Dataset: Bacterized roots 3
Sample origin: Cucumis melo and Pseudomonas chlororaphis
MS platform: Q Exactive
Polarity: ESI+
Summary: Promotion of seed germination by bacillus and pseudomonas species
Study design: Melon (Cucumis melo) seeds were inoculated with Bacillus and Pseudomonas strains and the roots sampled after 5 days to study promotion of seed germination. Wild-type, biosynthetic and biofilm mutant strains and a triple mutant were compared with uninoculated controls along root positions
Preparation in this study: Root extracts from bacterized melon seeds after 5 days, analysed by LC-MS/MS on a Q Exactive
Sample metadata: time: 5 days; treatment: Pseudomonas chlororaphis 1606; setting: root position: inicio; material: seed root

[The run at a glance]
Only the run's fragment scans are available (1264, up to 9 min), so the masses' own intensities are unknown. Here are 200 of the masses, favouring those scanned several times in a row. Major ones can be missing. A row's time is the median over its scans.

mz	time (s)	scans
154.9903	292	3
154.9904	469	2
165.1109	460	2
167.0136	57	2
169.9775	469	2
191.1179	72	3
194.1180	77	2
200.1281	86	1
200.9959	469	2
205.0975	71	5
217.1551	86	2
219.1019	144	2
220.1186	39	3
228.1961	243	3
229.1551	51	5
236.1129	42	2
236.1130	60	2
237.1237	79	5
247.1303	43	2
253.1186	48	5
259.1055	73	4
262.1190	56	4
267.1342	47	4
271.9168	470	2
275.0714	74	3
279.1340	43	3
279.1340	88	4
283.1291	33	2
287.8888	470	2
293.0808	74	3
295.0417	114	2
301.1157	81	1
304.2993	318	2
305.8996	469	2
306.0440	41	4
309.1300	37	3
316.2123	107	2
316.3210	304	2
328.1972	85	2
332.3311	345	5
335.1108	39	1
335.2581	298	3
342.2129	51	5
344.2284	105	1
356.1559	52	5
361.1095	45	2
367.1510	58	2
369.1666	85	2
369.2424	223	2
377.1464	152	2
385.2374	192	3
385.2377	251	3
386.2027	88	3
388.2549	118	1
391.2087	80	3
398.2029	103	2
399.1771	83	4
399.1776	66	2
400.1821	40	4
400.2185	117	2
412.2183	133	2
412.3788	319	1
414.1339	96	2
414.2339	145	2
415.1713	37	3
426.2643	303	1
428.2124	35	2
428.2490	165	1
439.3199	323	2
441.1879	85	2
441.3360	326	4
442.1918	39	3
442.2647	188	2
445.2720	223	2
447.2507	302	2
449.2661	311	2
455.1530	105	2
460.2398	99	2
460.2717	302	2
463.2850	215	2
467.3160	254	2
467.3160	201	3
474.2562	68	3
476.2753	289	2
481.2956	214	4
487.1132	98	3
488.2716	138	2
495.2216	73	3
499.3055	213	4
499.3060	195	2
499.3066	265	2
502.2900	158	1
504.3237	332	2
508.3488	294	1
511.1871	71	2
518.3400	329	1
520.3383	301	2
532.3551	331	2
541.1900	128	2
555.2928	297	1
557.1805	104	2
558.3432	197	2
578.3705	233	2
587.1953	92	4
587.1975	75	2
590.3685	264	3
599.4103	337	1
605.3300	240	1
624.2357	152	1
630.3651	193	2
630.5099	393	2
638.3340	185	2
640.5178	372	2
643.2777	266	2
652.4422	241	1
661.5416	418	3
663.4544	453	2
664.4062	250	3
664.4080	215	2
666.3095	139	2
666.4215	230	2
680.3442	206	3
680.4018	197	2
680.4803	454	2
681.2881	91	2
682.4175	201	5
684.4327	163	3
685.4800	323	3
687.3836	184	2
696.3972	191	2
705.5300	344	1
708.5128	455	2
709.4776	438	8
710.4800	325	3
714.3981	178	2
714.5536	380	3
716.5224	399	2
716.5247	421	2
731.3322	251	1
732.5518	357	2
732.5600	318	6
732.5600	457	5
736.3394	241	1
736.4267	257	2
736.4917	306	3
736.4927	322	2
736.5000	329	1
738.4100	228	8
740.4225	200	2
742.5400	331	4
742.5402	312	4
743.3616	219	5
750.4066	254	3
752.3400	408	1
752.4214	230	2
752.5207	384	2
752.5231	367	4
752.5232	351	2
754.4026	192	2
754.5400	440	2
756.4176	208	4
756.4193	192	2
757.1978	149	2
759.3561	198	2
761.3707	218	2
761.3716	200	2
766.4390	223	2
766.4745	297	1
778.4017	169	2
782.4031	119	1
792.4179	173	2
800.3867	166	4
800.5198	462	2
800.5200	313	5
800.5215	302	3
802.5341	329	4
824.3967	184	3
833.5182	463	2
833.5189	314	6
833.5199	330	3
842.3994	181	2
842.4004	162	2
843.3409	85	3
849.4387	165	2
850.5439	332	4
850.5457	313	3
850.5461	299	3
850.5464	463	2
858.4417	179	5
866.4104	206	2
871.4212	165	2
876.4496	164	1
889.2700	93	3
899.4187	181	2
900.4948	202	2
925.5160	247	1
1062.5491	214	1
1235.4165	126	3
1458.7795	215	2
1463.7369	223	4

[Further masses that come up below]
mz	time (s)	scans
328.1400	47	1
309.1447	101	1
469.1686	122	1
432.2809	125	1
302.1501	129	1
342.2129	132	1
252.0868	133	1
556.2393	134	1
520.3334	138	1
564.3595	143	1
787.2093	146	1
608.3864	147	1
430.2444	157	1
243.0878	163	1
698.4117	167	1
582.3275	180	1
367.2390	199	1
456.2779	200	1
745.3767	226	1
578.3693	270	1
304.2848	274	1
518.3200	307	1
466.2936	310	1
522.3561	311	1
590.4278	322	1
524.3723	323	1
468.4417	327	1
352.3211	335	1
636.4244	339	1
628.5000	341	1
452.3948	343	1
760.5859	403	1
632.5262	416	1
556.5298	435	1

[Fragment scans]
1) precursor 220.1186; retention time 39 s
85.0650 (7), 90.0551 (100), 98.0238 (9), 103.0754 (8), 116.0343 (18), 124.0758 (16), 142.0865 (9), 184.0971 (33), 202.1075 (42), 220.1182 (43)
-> C9H17NO5, seen as [M+H]+. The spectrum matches pantothenic acid, CC(C)(CO)C(O)C(=O)NCCC(=O)O (MSI level 2).
Peaks: 85.0650 C5H9O+ loss of C4H9NO4 | 90.0551 C3H8NO2+ loss of C6H10O3 | 98.0238 C4H4NO2+ | 103.0754 C5H11O2+ (piece *C(O)C(C)(C)CO) | 116.0343 C4H6NO3+ (piece *C(=O)NCCC(=O)O) | 124.0758 C7H10NO+ | 142.0865 C7H12NO2+ loss of C2H6O3 | 184.0971 C9H14NO3+ loss of 2 H2O | 202.1075 C9H16NO4+ loss of H2O | 220.1182 C9H18NO5+ (precursor)

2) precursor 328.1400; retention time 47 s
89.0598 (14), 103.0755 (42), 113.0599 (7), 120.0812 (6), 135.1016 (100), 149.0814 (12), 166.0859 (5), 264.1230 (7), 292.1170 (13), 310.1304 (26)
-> [M+H]+ of C15H21NO7; best candidate, uncertain: O=CC(NC(Cc1ccccc1)C(=O)O)C(O)C(O)C(O)CO.
Chance of each structure for C15H21NO7 [M+H]+: O=CC(NC(Cc1ccccc1)C(=O)O)C(O)C(O)C(O)CO (62%) | NC(Cc1ccccc1)C(=O)OCC(O)C(O)C(O)C(O)C=O (8%) | NC(Cc1ccccc1)C(=O)OC(C=O)C(O)C(O)C(O)CO (3%) | something else (27%)
Peaks: 89.0598 C4H9O2+ | 103.0755 C5H11O2+ | 113.0599 C6H9O2+ | 120.0812 C8H10N+ | 135.1016 C6H15O3+ loss of C9H7NO4 | 149.0814 C6H13O4+ loss of C9H9NO3 | 166.0859 C9H12NO2+ loss of C6H10O5 | 264.1230 C14H18NO4+ loss of CH2O2 + H2O | 292.1170 C15H18NO5+ loss of 2 H2O

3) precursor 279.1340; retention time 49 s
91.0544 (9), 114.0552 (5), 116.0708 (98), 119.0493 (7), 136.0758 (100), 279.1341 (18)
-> Putatively tyrosyl-proline (C14H18N2O4, [M+H]+): NC(Cc1ccc(O)cc1)C(=O)N1CCCC1C(=O)O.
Peaks: 91.0544 C7H7+ benzyl/tropylium | 114.0552 C5H8NO2+ (piece *N1CCCC1C(=O)O) | 116.0708 C5H10NO2+ (piece *N1CCCC1C(=O)O) | 119.0493 C8H7O+ loss of C6H12N2O3 | 136.0758 C8H10NO+ tyrosine immonium | 279.1341 C14H19N2O4+ (precursor)

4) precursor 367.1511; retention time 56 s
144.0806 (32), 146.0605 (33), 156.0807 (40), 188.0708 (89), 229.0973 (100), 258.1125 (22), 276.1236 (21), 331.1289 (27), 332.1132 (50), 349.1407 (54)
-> Formula C17H22N2O7, ion [M+H]+. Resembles 1-beta-D-Glucopyranosyl-L-tryptophan (NC(Cc1cn(C2OC(CO)C(O)C(O)C2O)c2ccccc12)C(=O)O) but not peak for peak; possibly an isomer.
Peaks: 144.0806 C10H10N+ | 146.0605 C9H8NO+ | 156.0807 C11H10N+ | 188.0708 C11H10NO2+ loss of C6H13NO5 | 229.0973 C13H13N2O2+ loss of C4H10O5 | 258.1125 C15H16NO3+ loss of C2H7NO4 | 276.1236 C15H18NO4+ loss of C2H5NO3 | 332.1132 C17H18NO6+ loss of H2O + NH3

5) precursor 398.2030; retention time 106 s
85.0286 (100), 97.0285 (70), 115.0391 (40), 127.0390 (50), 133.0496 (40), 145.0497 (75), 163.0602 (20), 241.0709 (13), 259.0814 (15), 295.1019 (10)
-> Tentatively C=C(C)CCOC1OC(COC2OCC(O)C(O)C2O)C(O)C(O)C1O or a related isomer (C16H28O10, [M+NH4]+).
Chance of each structure for C16H28O10 [M+NH4]+: C=C(C)CCOC1OC(COC2OCC(O)C(O)C2O)C(O)C(O)C1O (8%) | C=C(C)CCOC1OC(COC2OC(CO)C(O)C2O)C(O)C(O)C1O (5%) | CCC=CCOC1OC(COC2OCC(O)C(O)C2O)C(O)C(O)C1O (5%) | something else (82%)
Peaks: 85.0286 C4H5O2+ | 97.0285 C5H5O2+ | 115.0391 C5H7O3+ | 127.0390 C6H7O3+ | 133.0496 C5H9O4+ | 145.0497 C6H9O4+ | 163.0602 C6H11O5+ | 295.1019 C11H19O9+ loss of C5H13NO

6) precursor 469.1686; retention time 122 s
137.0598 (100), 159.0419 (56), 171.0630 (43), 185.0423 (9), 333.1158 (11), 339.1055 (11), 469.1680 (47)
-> [M+Na]+ of C20H30O11; probably CCC(C)(O)C(O)C(=O)OCc1ccc(OC2OC(CO)C(O)C(O)C2O)c(OC)c1 or a near isomer.
Chance of each structure for C20H30O11 [M+Na]+: CCC(C)(O)C(O)C(=O)OCc1ccc(OC2OC(CO)C(O)C(O)C2O)c(OC)c1 (23%) | something else (77%)
Peaks: 137.0598 C8H9O2+ | 159.0419 C8H8NaO2+ | 171.0630 C6H12NaO4+ | 185.0423 C6H10NaO5+ | 333.1158 C12H22NaO9+ loss of C8H8O2 | 339.1055 C14H20NaO8+ loss of C6H10O3 | 469.1680 C20H30NaO11+ (precursor)

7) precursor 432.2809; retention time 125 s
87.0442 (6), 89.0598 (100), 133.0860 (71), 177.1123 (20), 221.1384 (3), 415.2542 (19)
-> [M+NH4]+ of C18H38O10, probably Nonaethylene glycol, OCCOCCOCCOCCOCCOCCOCCOCCOCCO.
Chance of each structure for C18H38O10 [M+NH4]+: Nonaethylene glycol, OCCOCCOCCOCCOCCOCCOCCOCCOCCO (88%) | something else (12%)
Peaks: 87.0442 C4H7O2+ | 89.0598 C4H9O2+ (piece *CCOCCO) | 133.0860 C6H13O3+ (piece *CCOCCOCCO) | 177.1123 C8H17O4+ (piece *CCOCCOCCOCCO) | 415.2542 C18H39O10+ loss of NH3

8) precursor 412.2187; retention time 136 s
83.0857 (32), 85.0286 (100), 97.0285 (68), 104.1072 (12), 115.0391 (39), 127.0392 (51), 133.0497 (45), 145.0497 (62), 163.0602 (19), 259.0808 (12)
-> [M+NH4]+ of C17H30O10; probably 3-Hexenylvicianoside, CCC=CCCOC1OC(COC2OCC(O)C(O)C2O)C(O)C(O)C1O or a near isomer.
Chance of each structure for C17H30O10 [M+NH4]+: 3-Hexenylvicianoside, CCC=CCCOC1OC(COC2OCC(O)C(O)C2O)C(O)C(O)C1O (40%) | CCC=CCCOC1OC(COC2OC(CO)C(O)C2O)C(O)C(O)C1O (9%) | CCC=CCCOC1OC(COC2OCC(O)(CO)C2O)C(O)C(O)C1O (4%) | something else (47%)
Peaks: 83.0857 C6H11+ | 85.0286 C4H5O2+ | 97.0285 C5H5O2+ | 115.0391 C5H7O3+ | 127.0392 C6H7O3+ | 133.0497 C5H9O4+ | 145.0497 C6H9O4+ | 163.0602 C6H11O5+

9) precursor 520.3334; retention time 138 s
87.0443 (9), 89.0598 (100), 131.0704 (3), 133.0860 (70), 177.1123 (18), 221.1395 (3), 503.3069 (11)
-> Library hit: undecaethylene glycol; C22H46O12; [M+NH4]+; OCCOCCOCCOCCOCCOCCOCCOCCOCCOCCOCCO. Stereochemistry is not determined.
Peaks: 87.0443 C4H7O2+ | 89.0598 C4H9O2+ (piece *CCOCCO) | 131.0704 C6H11O3+ | 133.0860 C6H13O3+ (piece *CCOCCOCCO) | 177.1123 C8H17O4+ (piece *CCOCCOCCOCCO) | 503.3069 C22H47O12+ loss of NH3

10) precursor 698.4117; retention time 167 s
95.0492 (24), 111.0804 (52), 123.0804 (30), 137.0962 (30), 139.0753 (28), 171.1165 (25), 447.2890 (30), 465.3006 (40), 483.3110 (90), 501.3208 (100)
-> Tentatively CC(C)(O)C=CC(=O)C(C)(O)C1C(O)CC2(C)C3CC=C4C(CC(OC5OC(CO)C(O)C(O)C5O)C(O)C4(C)C)C3(C)C(=O)CC12C or a related isomer (C36H56O12, [M+NH4]+). Class: Steroids and steroid derivatives.
Peaks: 95.0492 C6H7O+ | 111.0804 C7H11O+ | 123.0804 C8H11O+ | 137.0962 C9H13O+ | 139.0753 C8H11O2+ | 171.1165 C13H15+ | 501.3208 C30H45O6+ loss of C6H15NO6

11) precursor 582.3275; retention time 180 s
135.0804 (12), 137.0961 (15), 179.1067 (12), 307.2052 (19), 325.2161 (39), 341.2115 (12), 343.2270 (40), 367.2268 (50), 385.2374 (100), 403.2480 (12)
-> Tentatively CC(=O)C1C(O)CC2(C)C3CC=C4C(CC(OC5OC(CO)C(O)C(O)C5O)C(=O)C4(C)C)C3(C)C(=O)CC12C or a related isomer (C30H44O10, [M+NH4]+).
Chance of each structure for C30H44O10 [M+NH4]+: CC(=O)C1C(O)CC2(C)C3CC=C4C(CC(OC5OC(CO)C(O)C(O)C5O)C(=O)C4(C)C)C3(C)C(=O)CC12C (39%) | something else (61%)
Peaks: 135.0804 C9H11O+ | 137.0961 C9H13O+ | 179.1067 C11H15O2+ | 307.2052 C22H27O+ | 325.2161 C22H29O2+ | 341.2115 C22H29O3+ | 343.2270 C22H31O3+ | 385.2374 C24H33O4+ loss of C6H15NO6 | 403.2480 C24H35O5+ loss of C6H13NO5

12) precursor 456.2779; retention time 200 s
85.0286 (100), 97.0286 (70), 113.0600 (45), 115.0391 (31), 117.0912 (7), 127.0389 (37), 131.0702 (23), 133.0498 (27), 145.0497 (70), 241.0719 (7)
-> Tentatively CCCCCCCCOC1OC(COC2OC(C)C(O)C(O)C2O)C(O)C(O)C1O or a related isomer (C20H38O10, [M+NH4]+).
Peaks: 85.0286 C4H5O2+ | 97.0286 C5H5O2+ | 113.0600 C6H9O2+ | 115.0391 C5H7O3+ | 117.0912 C6H13O2+ | 127.0389 C6H7O3+ | 131.0702 C6H11O3+ | 133.0498 C5H9O4+ | 145.0497 C6H9O4+ | 241.0719 C11H13O6+

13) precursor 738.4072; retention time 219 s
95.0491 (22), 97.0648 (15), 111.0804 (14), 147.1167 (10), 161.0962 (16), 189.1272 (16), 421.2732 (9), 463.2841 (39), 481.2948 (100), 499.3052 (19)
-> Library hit: Cucurbitacin B 2-O-beta-D-glucoside; C38H56O13; [M+NH4]+; O=C(C=CC(C)(C)OC(C)=O)C(C)(O)C1C(O)CC2(C)C3CC=C4C(CC(OC5OC(CO)C(O)C(O)C5O)C(=O)C4(C)C)C3(C)C(=O)CC12C. Isomers are not excluded.
Peaks: 95.0491 C6H7O+ | 97.0648 C6H9O+ | 111.0804 C7H11O+ | 147.1167 C11H15+ | 161.0962 C11H13O+ | 189.1272 C13H17O+ | 421.2732 C28H37O3+ | 481.2948 C30H41O5+

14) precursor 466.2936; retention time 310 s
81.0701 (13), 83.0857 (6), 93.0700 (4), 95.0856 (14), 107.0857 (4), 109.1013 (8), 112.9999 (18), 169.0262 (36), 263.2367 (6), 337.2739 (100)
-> Tentatively CCCCCC=CCC=CCCCCCCCC(=O)OCC(O)COP(=O)(O)OC or a related isomer (C22H41O7P, [M+NH4]+).
Peaks: 81.0701 C6H9+ | 83.0857 C6H11+ | 93.0700 C7H9+ | 95.0856 C7H11+ | 107.0857 C8H11+ | 109.1013 C8H13+ | 112.9999 CH6O4P+ | 169.0262 C4H10O5P+ | 263.2367 C18H31O+ | 337.2739 C21H37O3+

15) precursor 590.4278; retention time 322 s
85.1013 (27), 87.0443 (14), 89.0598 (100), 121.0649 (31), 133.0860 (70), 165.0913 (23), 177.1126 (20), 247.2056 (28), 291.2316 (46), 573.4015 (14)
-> Tentatively CCCCCCCCCc1ccc(OCCOCCOCCOCCOCCOCCOCCOCCO)cc1 or a related isomer (C31H56O9, [M+NH4]+). Class: Phenol ethers.
Chance of each structure for C31H56O9 [M+NH4]+: CCCCCCCCCc1ccc(OCCOCCOCCOCCOCCOCCOCCOCCO)cc1 (30%) | CCCCCCC(C)(C)c1ccc(OCCOCCOCCOCCOCCOCCOCCOCCO)cc1 (20%) | something else (50%)
Peaks: 85.1013 C6H13+ | 87.0443 C4H7O2+ | 121.0649 C8H9O+ | 165.0913 C10H13O2+ | 247.2056 C17H27O+ | 291.2316 C19H31O2+ | 573.4015 C31H57O9+ loss of NH3

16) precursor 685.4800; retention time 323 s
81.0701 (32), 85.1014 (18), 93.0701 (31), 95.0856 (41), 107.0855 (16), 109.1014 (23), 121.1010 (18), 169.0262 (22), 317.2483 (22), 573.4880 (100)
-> Tentatively CCC=CCC=CCC=CCCCCCCCC(=O)OC(COC(=O)CCCCCCCCCCCCCCC)COP(=O)(O)OC or a related isomer (C38H69O8P, [M+H]+).
Peaks: 81.0701 C6H9+ | 85.1014 C6H13+ | 93.0701 C7H9+ | 95.0856 C7H11+ | 107.0855 C8H11+ | 109.1014 C8H13+ | 121.1010 C9H13+ | 169.0262 C4H10O5P+ | 317.2483 C21H33O2+ | 573.4880 C37H65O4+ loss of CH5O4P

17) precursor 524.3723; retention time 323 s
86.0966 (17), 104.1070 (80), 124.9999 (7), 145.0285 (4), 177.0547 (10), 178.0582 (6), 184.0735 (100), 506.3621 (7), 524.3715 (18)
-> LPC 18:0, C26H54NO7P, [M+H]+; lysophosphatidylcholine by its class-specific fragments.
Peaks: 86.0966 C5H12N+ | 104.1070 C5H14NO+ | 124.9999 C2H6O4P+ | 145.0285 C9H5O2+ | 177.0547 C10H9O3+ | 184.0735 C5H15NO4P+ | 506.3621 C26H53NO6P+ loss of H2O | 524.3715 C26H55NO7P+ (precursor)

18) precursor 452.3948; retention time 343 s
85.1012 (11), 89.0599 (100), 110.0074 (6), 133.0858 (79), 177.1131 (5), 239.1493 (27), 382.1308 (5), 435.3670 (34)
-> [M+NH4]+ of C24H50O6; probably CCCCCCCCCCCCCCOCCOCCOCCOCCOCCO or a near isomer.
Peaks: 85.1012 C6H13+ | 239.1493 C10H23O6+ | 435.3670 C24H51O6+ loss of NH3

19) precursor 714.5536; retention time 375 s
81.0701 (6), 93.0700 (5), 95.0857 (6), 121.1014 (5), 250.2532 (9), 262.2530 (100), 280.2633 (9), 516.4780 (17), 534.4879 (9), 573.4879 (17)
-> A weak lead: HexCer 34:2;O3, C40H75NO9, [M+H]+.
Peaks: 81.0701 C6H9+ | 93.0700 C7H9+ | 95.0857 C7H11+ | 121.1014 C9H13+ | 250.2532 C17H32N+ | 262.2530 C18H32N+ | 280.2633 C18H34NO+ | 516.4780 C34H62NO2+ loss of C6H14O7 | 534.4879 C34H64NO3+ loss of C6H12O6 | 573.4879 C37H65O4+

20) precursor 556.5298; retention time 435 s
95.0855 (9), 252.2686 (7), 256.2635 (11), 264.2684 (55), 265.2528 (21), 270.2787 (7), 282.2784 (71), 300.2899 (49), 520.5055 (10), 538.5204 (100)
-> Likely the lipid Cer 34:0;O3 (C34H69NO4, [M+H]+).
Peaks: 95.0855 C7H11+ | 252.2686 C17H34N+ | 256.2635 C16H34NO+ | 264.2684 C18H34N+ | 265.2528 C18H33O+ | 270.2787 C17H36NO+ | 282.2784 C18H36NO+ | 300.2899 C18H38NO2+ | 538.5204 C34H68NO3+ loss of H2O

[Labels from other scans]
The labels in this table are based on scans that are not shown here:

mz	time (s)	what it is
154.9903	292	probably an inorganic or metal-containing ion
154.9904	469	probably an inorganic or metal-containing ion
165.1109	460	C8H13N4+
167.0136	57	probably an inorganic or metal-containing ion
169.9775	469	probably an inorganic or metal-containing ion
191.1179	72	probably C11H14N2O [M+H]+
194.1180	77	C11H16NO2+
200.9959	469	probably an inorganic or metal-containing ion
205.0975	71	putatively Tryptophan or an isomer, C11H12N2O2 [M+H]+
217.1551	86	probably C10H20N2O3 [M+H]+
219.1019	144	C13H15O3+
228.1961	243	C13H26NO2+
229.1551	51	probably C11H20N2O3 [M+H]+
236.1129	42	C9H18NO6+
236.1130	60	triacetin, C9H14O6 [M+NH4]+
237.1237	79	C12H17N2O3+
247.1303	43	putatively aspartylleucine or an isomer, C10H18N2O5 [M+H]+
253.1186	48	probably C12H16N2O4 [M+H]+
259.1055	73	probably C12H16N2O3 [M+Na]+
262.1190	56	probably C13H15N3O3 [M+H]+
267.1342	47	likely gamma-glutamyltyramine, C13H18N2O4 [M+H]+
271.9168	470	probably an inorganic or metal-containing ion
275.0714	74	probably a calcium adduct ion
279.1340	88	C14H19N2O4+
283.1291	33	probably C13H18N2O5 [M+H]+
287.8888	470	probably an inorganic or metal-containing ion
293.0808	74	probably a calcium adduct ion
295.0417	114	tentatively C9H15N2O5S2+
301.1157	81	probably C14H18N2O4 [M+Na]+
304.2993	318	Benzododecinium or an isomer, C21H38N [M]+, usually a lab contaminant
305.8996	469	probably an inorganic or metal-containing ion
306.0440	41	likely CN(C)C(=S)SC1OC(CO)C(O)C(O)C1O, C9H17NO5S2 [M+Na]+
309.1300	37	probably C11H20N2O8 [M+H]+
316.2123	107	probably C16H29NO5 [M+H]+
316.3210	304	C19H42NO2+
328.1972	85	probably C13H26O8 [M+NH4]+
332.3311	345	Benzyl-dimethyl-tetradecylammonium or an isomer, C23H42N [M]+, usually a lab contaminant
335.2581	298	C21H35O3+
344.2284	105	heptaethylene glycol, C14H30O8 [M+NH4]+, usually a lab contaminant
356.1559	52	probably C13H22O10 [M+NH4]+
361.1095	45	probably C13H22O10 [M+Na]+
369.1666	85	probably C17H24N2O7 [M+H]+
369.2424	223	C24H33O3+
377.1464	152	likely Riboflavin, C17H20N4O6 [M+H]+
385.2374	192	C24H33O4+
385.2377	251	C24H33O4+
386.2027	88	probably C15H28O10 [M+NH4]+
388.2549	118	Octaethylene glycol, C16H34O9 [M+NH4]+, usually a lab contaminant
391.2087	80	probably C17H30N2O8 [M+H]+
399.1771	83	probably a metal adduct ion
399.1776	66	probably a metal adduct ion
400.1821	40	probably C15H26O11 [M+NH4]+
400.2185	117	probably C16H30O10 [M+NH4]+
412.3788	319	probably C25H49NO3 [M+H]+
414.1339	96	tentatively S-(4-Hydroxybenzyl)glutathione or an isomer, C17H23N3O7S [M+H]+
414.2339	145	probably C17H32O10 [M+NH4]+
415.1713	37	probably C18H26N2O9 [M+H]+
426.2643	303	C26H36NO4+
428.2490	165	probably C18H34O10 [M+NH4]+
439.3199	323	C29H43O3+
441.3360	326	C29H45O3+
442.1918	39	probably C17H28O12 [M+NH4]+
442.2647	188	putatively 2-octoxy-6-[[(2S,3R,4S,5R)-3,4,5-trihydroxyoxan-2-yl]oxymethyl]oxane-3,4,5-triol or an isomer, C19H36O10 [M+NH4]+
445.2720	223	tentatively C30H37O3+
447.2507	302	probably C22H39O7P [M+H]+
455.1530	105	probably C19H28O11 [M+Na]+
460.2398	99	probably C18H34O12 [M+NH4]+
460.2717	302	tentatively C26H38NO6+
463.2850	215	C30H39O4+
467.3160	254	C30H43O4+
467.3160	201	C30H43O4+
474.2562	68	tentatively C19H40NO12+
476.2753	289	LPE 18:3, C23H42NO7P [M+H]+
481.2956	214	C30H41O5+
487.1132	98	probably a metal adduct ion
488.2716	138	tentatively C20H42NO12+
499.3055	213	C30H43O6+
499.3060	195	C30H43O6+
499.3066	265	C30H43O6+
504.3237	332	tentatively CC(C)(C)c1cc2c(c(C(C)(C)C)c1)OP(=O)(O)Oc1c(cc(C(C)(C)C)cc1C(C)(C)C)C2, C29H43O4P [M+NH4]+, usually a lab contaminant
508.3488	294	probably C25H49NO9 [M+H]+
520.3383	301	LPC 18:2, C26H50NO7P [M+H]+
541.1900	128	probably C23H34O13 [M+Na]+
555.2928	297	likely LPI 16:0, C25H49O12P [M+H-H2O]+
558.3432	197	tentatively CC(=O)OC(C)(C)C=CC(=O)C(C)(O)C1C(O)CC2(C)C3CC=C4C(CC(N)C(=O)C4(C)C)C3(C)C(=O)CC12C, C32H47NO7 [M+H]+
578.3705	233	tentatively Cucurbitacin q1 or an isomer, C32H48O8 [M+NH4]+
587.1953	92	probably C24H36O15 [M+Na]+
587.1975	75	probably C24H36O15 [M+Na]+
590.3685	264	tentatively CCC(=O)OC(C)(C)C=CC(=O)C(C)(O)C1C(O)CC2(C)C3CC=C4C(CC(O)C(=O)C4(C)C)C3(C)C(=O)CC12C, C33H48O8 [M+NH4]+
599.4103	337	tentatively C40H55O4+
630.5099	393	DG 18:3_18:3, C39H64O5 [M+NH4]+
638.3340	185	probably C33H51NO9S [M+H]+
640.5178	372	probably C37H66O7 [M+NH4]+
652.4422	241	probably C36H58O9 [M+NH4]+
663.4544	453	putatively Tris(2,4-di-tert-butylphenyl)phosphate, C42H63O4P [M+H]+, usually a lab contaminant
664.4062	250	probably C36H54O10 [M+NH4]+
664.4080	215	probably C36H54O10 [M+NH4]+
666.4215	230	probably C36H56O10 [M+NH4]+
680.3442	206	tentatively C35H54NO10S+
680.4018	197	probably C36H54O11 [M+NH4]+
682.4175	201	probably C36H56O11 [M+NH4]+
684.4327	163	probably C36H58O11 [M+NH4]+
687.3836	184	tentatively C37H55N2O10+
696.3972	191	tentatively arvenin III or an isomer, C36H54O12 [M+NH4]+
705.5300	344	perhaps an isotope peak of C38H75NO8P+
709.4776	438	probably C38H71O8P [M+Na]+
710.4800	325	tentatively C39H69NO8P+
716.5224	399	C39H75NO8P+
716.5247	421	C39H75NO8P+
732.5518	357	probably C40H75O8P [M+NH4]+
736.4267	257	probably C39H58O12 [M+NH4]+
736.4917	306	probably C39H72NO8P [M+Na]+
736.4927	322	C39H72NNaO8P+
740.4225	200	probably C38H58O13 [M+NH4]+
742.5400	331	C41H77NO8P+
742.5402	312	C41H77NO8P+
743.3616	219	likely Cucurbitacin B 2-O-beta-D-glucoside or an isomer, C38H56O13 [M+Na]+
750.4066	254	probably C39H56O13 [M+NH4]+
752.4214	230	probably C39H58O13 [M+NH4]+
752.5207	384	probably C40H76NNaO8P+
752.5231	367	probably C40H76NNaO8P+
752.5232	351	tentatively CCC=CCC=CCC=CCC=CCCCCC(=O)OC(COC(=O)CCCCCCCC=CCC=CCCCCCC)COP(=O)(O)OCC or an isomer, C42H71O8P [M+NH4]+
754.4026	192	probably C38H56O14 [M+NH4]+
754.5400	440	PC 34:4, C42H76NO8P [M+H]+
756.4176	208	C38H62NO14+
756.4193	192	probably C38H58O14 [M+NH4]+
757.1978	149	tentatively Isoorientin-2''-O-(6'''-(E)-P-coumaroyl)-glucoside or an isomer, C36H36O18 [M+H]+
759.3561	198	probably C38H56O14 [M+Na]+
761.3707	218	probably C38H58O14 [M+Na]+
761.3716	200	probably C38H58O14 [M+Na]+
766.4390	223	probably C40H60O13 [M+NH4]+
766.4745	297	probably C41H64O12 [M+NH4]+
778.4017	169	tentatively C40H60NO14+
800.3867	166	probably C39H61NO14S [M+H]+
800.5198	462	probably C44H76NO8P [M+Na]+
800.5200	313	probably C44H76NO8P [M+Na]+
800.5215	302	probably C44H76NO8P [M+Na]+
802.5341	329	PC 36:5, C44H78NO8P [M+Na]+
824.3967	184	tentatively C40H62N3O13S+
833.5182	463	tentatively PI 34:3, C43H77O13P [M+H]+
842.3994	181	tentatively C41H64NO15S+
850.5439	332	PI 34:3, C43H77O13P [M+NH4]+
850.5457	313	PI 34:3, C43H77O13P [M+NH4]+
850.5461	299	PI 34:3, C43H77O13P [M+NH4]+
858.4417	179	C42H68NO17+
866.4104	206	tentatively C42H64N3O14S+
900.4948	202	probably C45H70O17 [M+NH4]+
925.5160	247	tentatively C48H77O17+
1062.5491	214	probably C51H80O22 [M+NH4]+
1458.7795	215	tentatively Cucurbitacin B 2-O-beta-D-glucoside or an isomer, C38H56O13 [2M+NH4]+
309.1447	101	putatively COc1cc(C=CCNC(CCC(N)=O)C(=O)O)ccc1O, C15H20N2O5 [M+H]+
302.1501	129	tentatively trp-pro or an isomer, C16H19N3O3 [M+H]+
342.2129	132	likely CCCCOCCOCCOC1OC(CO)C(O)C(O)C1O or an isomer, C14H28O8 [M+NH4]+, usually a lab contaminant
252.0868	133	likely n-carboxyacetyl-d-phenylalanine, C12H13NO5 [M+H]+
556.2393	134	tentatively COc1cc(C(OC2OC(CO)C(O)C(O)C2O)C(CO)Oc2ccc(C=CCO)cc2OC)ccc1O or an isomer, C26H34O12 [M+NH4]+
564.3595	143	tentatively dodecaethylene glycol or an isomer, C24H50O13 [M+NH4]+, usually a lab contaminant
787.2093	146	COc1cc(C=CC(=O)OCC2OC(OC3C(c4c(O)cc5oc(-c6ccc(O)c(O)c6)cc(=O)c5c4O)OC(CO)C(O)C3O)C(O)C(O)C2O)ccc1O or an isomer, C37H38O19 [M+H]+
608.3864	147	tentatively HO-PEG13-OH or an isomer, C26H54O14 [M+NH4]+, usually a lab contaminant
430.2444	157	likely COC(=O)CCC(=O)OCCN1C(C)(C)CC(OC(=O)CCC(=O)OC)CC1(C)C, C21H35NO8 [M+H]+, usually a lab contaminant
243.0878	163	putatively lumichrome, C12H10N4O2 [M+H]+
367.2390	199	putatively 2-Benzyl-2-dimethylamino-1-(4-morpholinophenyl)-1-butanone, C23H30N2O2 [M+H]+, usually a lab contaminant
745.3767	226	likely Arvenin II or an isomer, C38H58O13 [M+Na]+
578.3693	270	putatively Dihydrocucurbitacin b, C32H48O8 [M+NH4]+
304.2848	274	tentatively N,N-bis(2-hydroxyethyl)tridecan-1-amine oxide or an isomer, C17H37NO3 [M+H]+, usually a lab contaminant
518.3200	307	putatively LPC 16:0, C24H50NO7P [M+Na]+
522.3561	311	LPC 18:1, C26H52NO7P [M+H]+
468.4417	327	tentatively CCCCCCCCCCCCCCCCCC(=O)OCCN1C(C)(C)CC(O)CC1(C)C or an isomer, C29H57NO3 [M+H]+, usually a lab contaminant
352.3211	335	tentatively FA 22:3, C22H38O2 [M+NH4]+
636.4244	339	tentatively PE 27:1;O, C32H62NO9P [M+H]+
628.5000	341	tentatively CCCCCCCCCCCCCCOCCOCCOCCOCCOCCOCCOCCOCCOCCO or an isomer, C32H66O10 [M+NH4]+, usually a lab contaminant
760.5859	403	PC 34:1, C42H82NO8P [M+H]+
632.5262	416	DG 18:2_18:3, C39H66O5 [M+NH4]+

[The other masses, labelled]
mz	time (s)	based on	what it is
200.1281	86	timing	probably [M+H-NH3]+ of the molecule that gives 217.1551 (C10H20N2O3)
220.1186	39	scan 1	putatively pantothenic acid, C9H17NO5 [M+H]+
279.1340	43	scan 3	putatively tyrosyl-proline, C14H18N2O4 [M+H]+
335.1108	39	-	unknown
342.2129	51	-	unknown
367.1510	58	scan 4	tentatively 1-beta-D-Glucopyranosyl-L-tryptophan or an isomer, C17H22N2O7 [M+H]+
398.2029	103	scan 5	tentatively C=C(C)CCOC1OC(COC2OCC(O)C(O)C2O)C(O)C(O)C1O or an isomer, C16H28O10 [M+NH4]+
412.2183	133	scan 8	likely 3-Hexenylvicianoside or an isomer, C17H30O10 [M+NH4]+
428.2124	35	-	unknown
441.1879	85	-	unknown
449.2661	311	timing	probably [M+H]+ of the molecule that gives 466.2936 (tentatively CCCCCC=CCC=CCCCCCCCC(=O)OCC(O)COP(=O)(O)OC or an isomer)
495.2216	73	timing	probably [2M+Na]+ of the molecule that gives 259.1055 (C12H16N2O3)
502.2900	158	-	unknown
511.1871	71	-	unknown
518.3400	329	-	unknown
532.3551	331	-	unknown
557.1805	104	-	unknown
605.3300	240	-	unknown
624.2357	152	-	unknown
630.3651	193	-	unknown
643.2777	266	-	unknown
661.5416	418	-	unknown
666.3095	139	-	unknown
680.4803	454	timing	probably [M+NH4]+ of the molecule that gives 663.4544 (putatively Tris(2,4-di-tert-butylphenyl)phosphate), usually a lab contaminant
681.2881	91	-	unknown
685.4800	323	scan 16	tentatively CCC=CCC=CCC=CCCCCCCCC(=O)OC(COC(=O)CCCCCCCCCCCCCCC)COP(=O)(O)OC or an isomer, C38H69O8P [M+H]+
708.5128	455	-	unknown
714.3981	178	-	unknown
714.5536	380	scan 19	tentatively HexCer 34:2;O3, C40H75NO9 [M+H]+
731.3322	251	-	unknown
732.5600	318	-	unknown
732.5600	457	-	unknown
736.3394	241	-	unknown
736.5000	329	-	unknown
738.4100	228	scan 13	putatively Cucurbitacin B 2-O-beta-D-glucoside or an isomer, C38H56O13 [M+NH4]+
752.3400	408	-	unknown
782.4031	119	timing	probably [2M+NH4]+ of the molecule that gives 400.2185 (C16H30O10)
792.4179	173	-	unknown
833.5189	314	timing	probably [M+H]+ of the molecule that gives 850.5457 (PI 34:3)
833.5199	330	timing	probably [M+H]+ of the molecule that gives 850.5439 (PI 34:3)
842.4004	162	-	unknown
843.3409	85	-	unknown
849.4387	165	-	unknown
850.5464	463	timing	probably [M+NH4]+ of the molecule that gives 833.5182 (tentatively PI 34:3)
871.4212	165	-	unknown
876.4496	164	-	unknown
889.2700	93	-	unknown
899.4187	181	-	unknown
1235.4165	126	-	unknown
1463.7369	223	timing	probably [2M+Na]+ of the molecule that gives 738.4100 (putatively Cucurbitacin B 2-O-beta-D-glucoside or an isomer)
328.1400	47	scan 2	tentatively O=CC(NC(Cc1ccccc1)C(=O)O)C(O)C(O)C(O)CO, C15H21NO7 [M+H]+
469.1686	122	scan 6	likely CCC(C)(O)C(O)C(=O)OCc1ccc(OC2OC(CO)C(O)C(O)C2O)c(OC)c1 or an isomer, C20H30O11 [M+Na]+
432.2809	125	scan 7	likely Nonaethylene glycol, C18H38O10 [M+NH4]+, usually a lab contaminant
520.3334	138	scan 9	putatively undecaethylene glycol, C22H46O12 [M+NH4]+, usually a lab contaminant
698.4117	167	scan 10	tentatively CC(C)(O)C=CC(=O)C(C)(O)C1C(O)CC2(C)C3CC=C4C(CC(OC5OC(CO)C(O)C(O)C5O)C(O)C4(C)C)C3(C)C(=O)CC12C or an isomer, C36H56O12 [M+NH4]+
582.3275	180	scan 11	tentatively CC(=O)C1C(O)CC2(C)C3CC=C4C(CC(OC5OC(CO)C(O)C(O)C5O)C(=O)C4(C)C)C3(C)C(=O)CC12C or an isomer, C30H44O10 [M+NH4]+
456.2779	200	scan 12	tentatively CCCCCCCCOC1OC(COC2OC(C)C(O)C(O)C2O)C(O)C(O)C1O or an isomer, C20H38O10 [M+NH4]+
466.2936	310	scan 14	tentatively CCCCCC=CCC=CCCCCCCCC(=O)OCC(O)COP(=O)(O)OC or an isomer, C22H41O7P [M+NH4]+
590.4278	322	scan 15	tentatively CCCCCCCCCc1ccc(OCCOCCOCCOCCOCCOCCOCCOCCO)cc1 or an isomer, C31H56O9 [M+NH4]+, usually a lab contaminant
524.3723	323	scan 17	LPC 18:0, C26H54NO7P [M+H]+
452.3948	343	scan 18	likely CCCCCCCCCCCCCCOCCOCCOCCOCCOCCO or an isomer, C24H50O6 [M+NH4]+, usually a lab contaminant
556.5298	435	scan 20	likely Cer 34:0;O3, C34H69NO4 [M+H]+

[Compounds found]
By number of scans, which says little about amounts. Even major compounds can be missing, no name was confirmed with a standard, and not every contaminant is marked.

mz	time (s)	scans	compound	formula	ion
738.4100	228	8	putatively Cucurbitacin B 2-O-beta-D-glucoside or an isomer	C38H56O13	[M+NH4]+
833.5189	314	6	PI 34:3	C43H77O13P	probably [M+H]+
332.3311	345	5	Benzyl-dimethyl-tetradecylammonium or an isomer, usually a lab contaminant	C23H42N	[M]+
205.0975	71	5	putatively Tryptophan or an isomer	C11H12N2O2	[M+H]+
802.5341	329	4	PC 36:5	C44H78NO8P	[M+Na]+
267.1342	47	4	likely gamma-glutamyltyramine	C13H18N2O4	[M+H]+
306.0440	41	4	likely CN(C)C(=S)SC1OC(CO)C(O)C(O)C1O	C9H17NO5S2	[M+Na]+
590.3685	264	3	tentatively CCC(=O)OC(C)(C)C=CC(=O)C(C)(O)C1C(O)CC2(C)C3CC=C4C(CC(O)C(=O)C4(C)C)C3(C)C(=O)CC12C	C33H48O8	[M+NH4]+
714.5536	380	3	tentatively HexCer 34:2;O3	C40H75NO9	[M+H]+
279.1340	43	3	putatively tyrosyl-proline	C14H18N2O4	[M+H]+
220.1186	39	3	putatively pantothenic acid	C9H17NO5	[M+H]+
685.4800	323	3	tentatively CCC=CCC=CCC=CCCCCCCCC(=O)OC(COC(=O)CCCCCCCCCCCCCCC)COP(=O)(O)OC or an isomer	C38H69O8P	[M+H]+
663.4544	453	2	putatively Tris(2,4-di-tert-butylphenyl)phosphate, usually a lab contaminant	C42H63O4P	[M+H]+
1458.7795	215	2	tentatively Cucurbitacin B 2-O-beta-D-glucoside or an isomer	C38H56O13	[2M+NH4]+
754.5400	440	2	PC 34:4	C42H76NO8P	[M+H]+
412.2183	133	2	likely 3-Hexenylvicianoside or an isomer	C17H30O10	[M+NH4]+
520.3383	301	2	LPC 18:2	C26H50NO7P	[M+H]+
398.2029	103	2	tentatively C=C(C)CCOC1OC(COC2OCC(O)C(O)C2O)C(O)C(O)C1O or an isomer	C16H28O10	[M+NH4]+
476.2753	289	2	LPE 18:3	C23H42NO7P	[M+H]+
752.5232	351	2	tentatively CCC=CCC=CCC=CCC=CCCCCC(=O)OC(COC(=O)CCCCCCCC=CCC=CCCCCCC)COP(=O)(O)OCC or an isomer	C42H71O8P	[M+NH4]+
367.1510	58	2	tentatively 1-beta-D-Glucopyranosyl-L-tryptophan or an isomer	C17H22N2O7	[M+H]+
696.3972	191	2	tentatively arvenin III or an isomer	C36H54O12	[M+NH4]+
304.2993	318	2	Benzododecinium or an isomer, usually a lab contaminant	C21H38N	[M]+
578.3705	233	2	tentatively Cucurbitacin q1 or an isomer	C32H48O8	[M+NH4]+
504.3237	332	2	tentatively CC(C)(C)c1cc2c(c(C(C)(C)C)c1)OP(=O)(O)Oc1c(cc(C(C)(C)C)cc1C(C)(C)C)C2, usually a lab contaminant	C29H43O4P	[M+NH4]+
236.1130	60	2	triacetin	C9H14O6	[M+NH4]+
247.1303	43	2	putatively aspartylleucine or an isomer	C10H18N2O5	[M+H]+
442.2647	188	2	putatively 2-octoxy-6-[[(2S,3R,4S,5R)-3,4,5-trihydroxyoxan-2-yl]oxymethyl]oxane-3,4,5-triol or an isomer	C19H36O10	[M+NH4]+
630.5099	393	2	DG 18:3_18:3	C39H64O5	[M+NH4]+
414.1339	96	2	tentatively S-(4-Hydroxybenzyl)glutathione or an isomer	C17H23N3O7S	[M+H]+
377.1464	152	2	likely Riboflavin	C17H20N4O6	[M+H]+
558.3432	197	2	tentatively CC(=O)OC(C)(C)C=CC(=O)C(C)(O)C1C(O)CC2(C)C3CC=C4C(CC(N)C(=O)C4(C)C)C3(C)C(=O)CC12C	C32H47NO7	[M+H]+
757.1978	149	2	tentatively Isoorientin-2''-O-(6'''-(E)-P-coumaroyl)-glucoside or an isomer	C36H36O18	[M+H]+
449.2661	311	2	tentatively CCCCCC=CCC=CCCCCCCCC(=O)OCC(O)COP(=O)(O)OC or an isomer	C22H41O7P	probably [M+H]+
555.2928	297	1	likely LPI 16:0	C25H49O12P	[M+H-H2O]+
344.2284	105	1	heptaethylene glycol, usually a lab contaminant	C14H30O8	[M+NH4]+
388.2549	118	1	Octaethylene glycol, usually a lab contaminant	C16H34O9	[M+NH4]+
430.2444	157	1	likely COC(=O)CCC(=O)OCCN1C(C)(C)CC(OC(=O)CCC(=O)OC)CC1(C)C, usually a lab contaminant	C21H35NO8	[M+H]+
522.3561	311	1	LPC 18:1	C26H52NO7P	[M+H]+
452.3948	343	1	likely CCCCCCCCCCCCCCOCCOCCOCCOCCOCCO or an isomer, usually a lab contaminant	C24H50O6	[M+NH4]+
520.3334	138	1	putatively undecaethylene glycol, usually a lab contaminant	C22H46O12	[M+NH4]+
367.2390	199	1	putatively 2-Benzyl-2-dimethylamino-1-(4-morpholinophenyl)-1-butanone, usually a lab contaminant	C23H30N2O2	[M+H]+
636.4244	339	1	tentatively PE 27:1;O	C32H62NO9P	[M+H]+
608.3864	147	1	tentatively HO-PEG13-OH or an isomer, usually a lab contaminant	C26H54O14	[M+NH4]+
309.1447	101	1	putatively COc1cc(C=CCNC(CCC(N)=O)C(=O)O)ccc1O	C15H20N2O5	[M+H]+
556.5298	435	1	likely Cer 34:0;O3	C34H69NO4	[M+H]+
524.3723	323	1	LPC 18:0	C26H54NO7P	[M+H]+
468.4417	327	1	tentatively CCCCCCCCCCCCCCCCCC(=O)OCCN1C(C)(C)CC(O)CC1(C)C or an isomer, usually a lab contaminant	C29H57NO3	[M+H]+
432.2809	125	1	likely Nonaethylene glycol, usually a lab contaminant	C18H38O10	[M+NH4]+
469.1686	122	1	likely CCC(C)(O)C(O)C(=O)OCc1ccc(OC2OC(CO)C(O)C(O)C2O)c(OC)c1 or an isomer	C20H30O11	[M+Na]+
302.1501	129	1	tentatively trp-pro or an isomer	C16H19N3O3	[M+H]+
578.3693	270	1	putatively Dihydrocucurbitacin b	C32H48O8	[M+NH4]+
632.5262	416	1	DG 18:2_18:3	C39H66O5	[M+NH4]+
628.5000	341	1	tentatively CCCCCCCCCCCCCCOCCOCCOCCOCCOCCOCCOCCOCCOCCO or an isomer, usually a lab contaminant	C32H66O10	[M+NH4]+
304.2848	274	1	tentatively N,N-bis(2-hydroxyethyl)tridecan-1-amine oxide or an isomer, usually a lab contaminant	C17H37NO3	[M+H]+
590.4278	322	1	tentatively CCCCCCCCCc1ccc(OCCOCCOCCOCCOCCOCCOCCOCCO)cc1 or an isomer, usually a lab contaminant	C31H56O9	[M+NH4]+
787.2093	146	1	COc1cc(C=CC(=O)OCC2OC(OC3C(c4c(O)cc5oc(-c6ccc(O)c(O)c6)cc(=O)c5c4O)OC(CO)C(O)C3O)C(O)C(O)C2O)ccc1O or an isomer	C37H38O19	[M+H]+
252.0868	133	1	likely n-carboxyacetyl-d-phenylalanine	C12H13NO5	[M+H]+
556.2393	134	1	tentatively COc1cc(C(OC2OC(CO)C(O)C(O)C2O)C(CO)Oc2ccc(C=CCO)cc2OC)ccc1O or an isomer	C26H34O12	[M+NH4]+
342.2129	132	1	likely CCCCOCCOCCOC1OC(CO)C(O)C(O)C1O or an isomer, usually a lab contaminant	C14H28O8	[M+NH4]+
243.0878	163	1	putatively lumichrome	C12H10N4O2	[M+H]+
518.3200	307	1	putatively LPC 16:0	C24H50NO7P	[M+Na]+
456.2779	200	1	tentatively CCCCCCCCOC1OC(COC2OC(C)C(O)C(O)C2O)C(O)C(O)C1O or an isomer	C20H38O10	[M+NH4]+
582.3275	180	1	tentatively CC(=O)C1C(O)CC2(C)C3CC=C4C(CC(OC5OC(CO)C(O)C(O)C5O)C(=O)C4(C)C)C3(C)C(=O)CC12C or an isomer	C30H44O10	[M+NH4]+
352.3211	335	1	tentatively FA 22:3	C22H38O2	[M+NH4]+
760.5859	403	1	PC 34:1	C42H82NO8P	[M+H]+
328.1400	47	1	tentatively O=CC(NC(Cc1ccccc1)C(=O)O)C(O)C(O)C(O)CO	C15H21NO7	[M+H]+
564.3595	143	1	tentatively dodecaethylene glycol or an isomer, usually a lab contaminant	C24H50O13	[M+NH4]+
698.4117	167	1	tentatively CC(C)(O)C=CC(=O)C(C)(O)C1C(O)CC2(C)C3CC=C4C(CC(OC5OC(CO)C(O)C(O)C5O)C(O)C4(C)C)C3(C)C(=O)CC12C or an isomer	C36H56O12	[M+NH4]+
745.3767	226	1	likely Arvenin II or an isomer	C38H58O13	[M+Na]+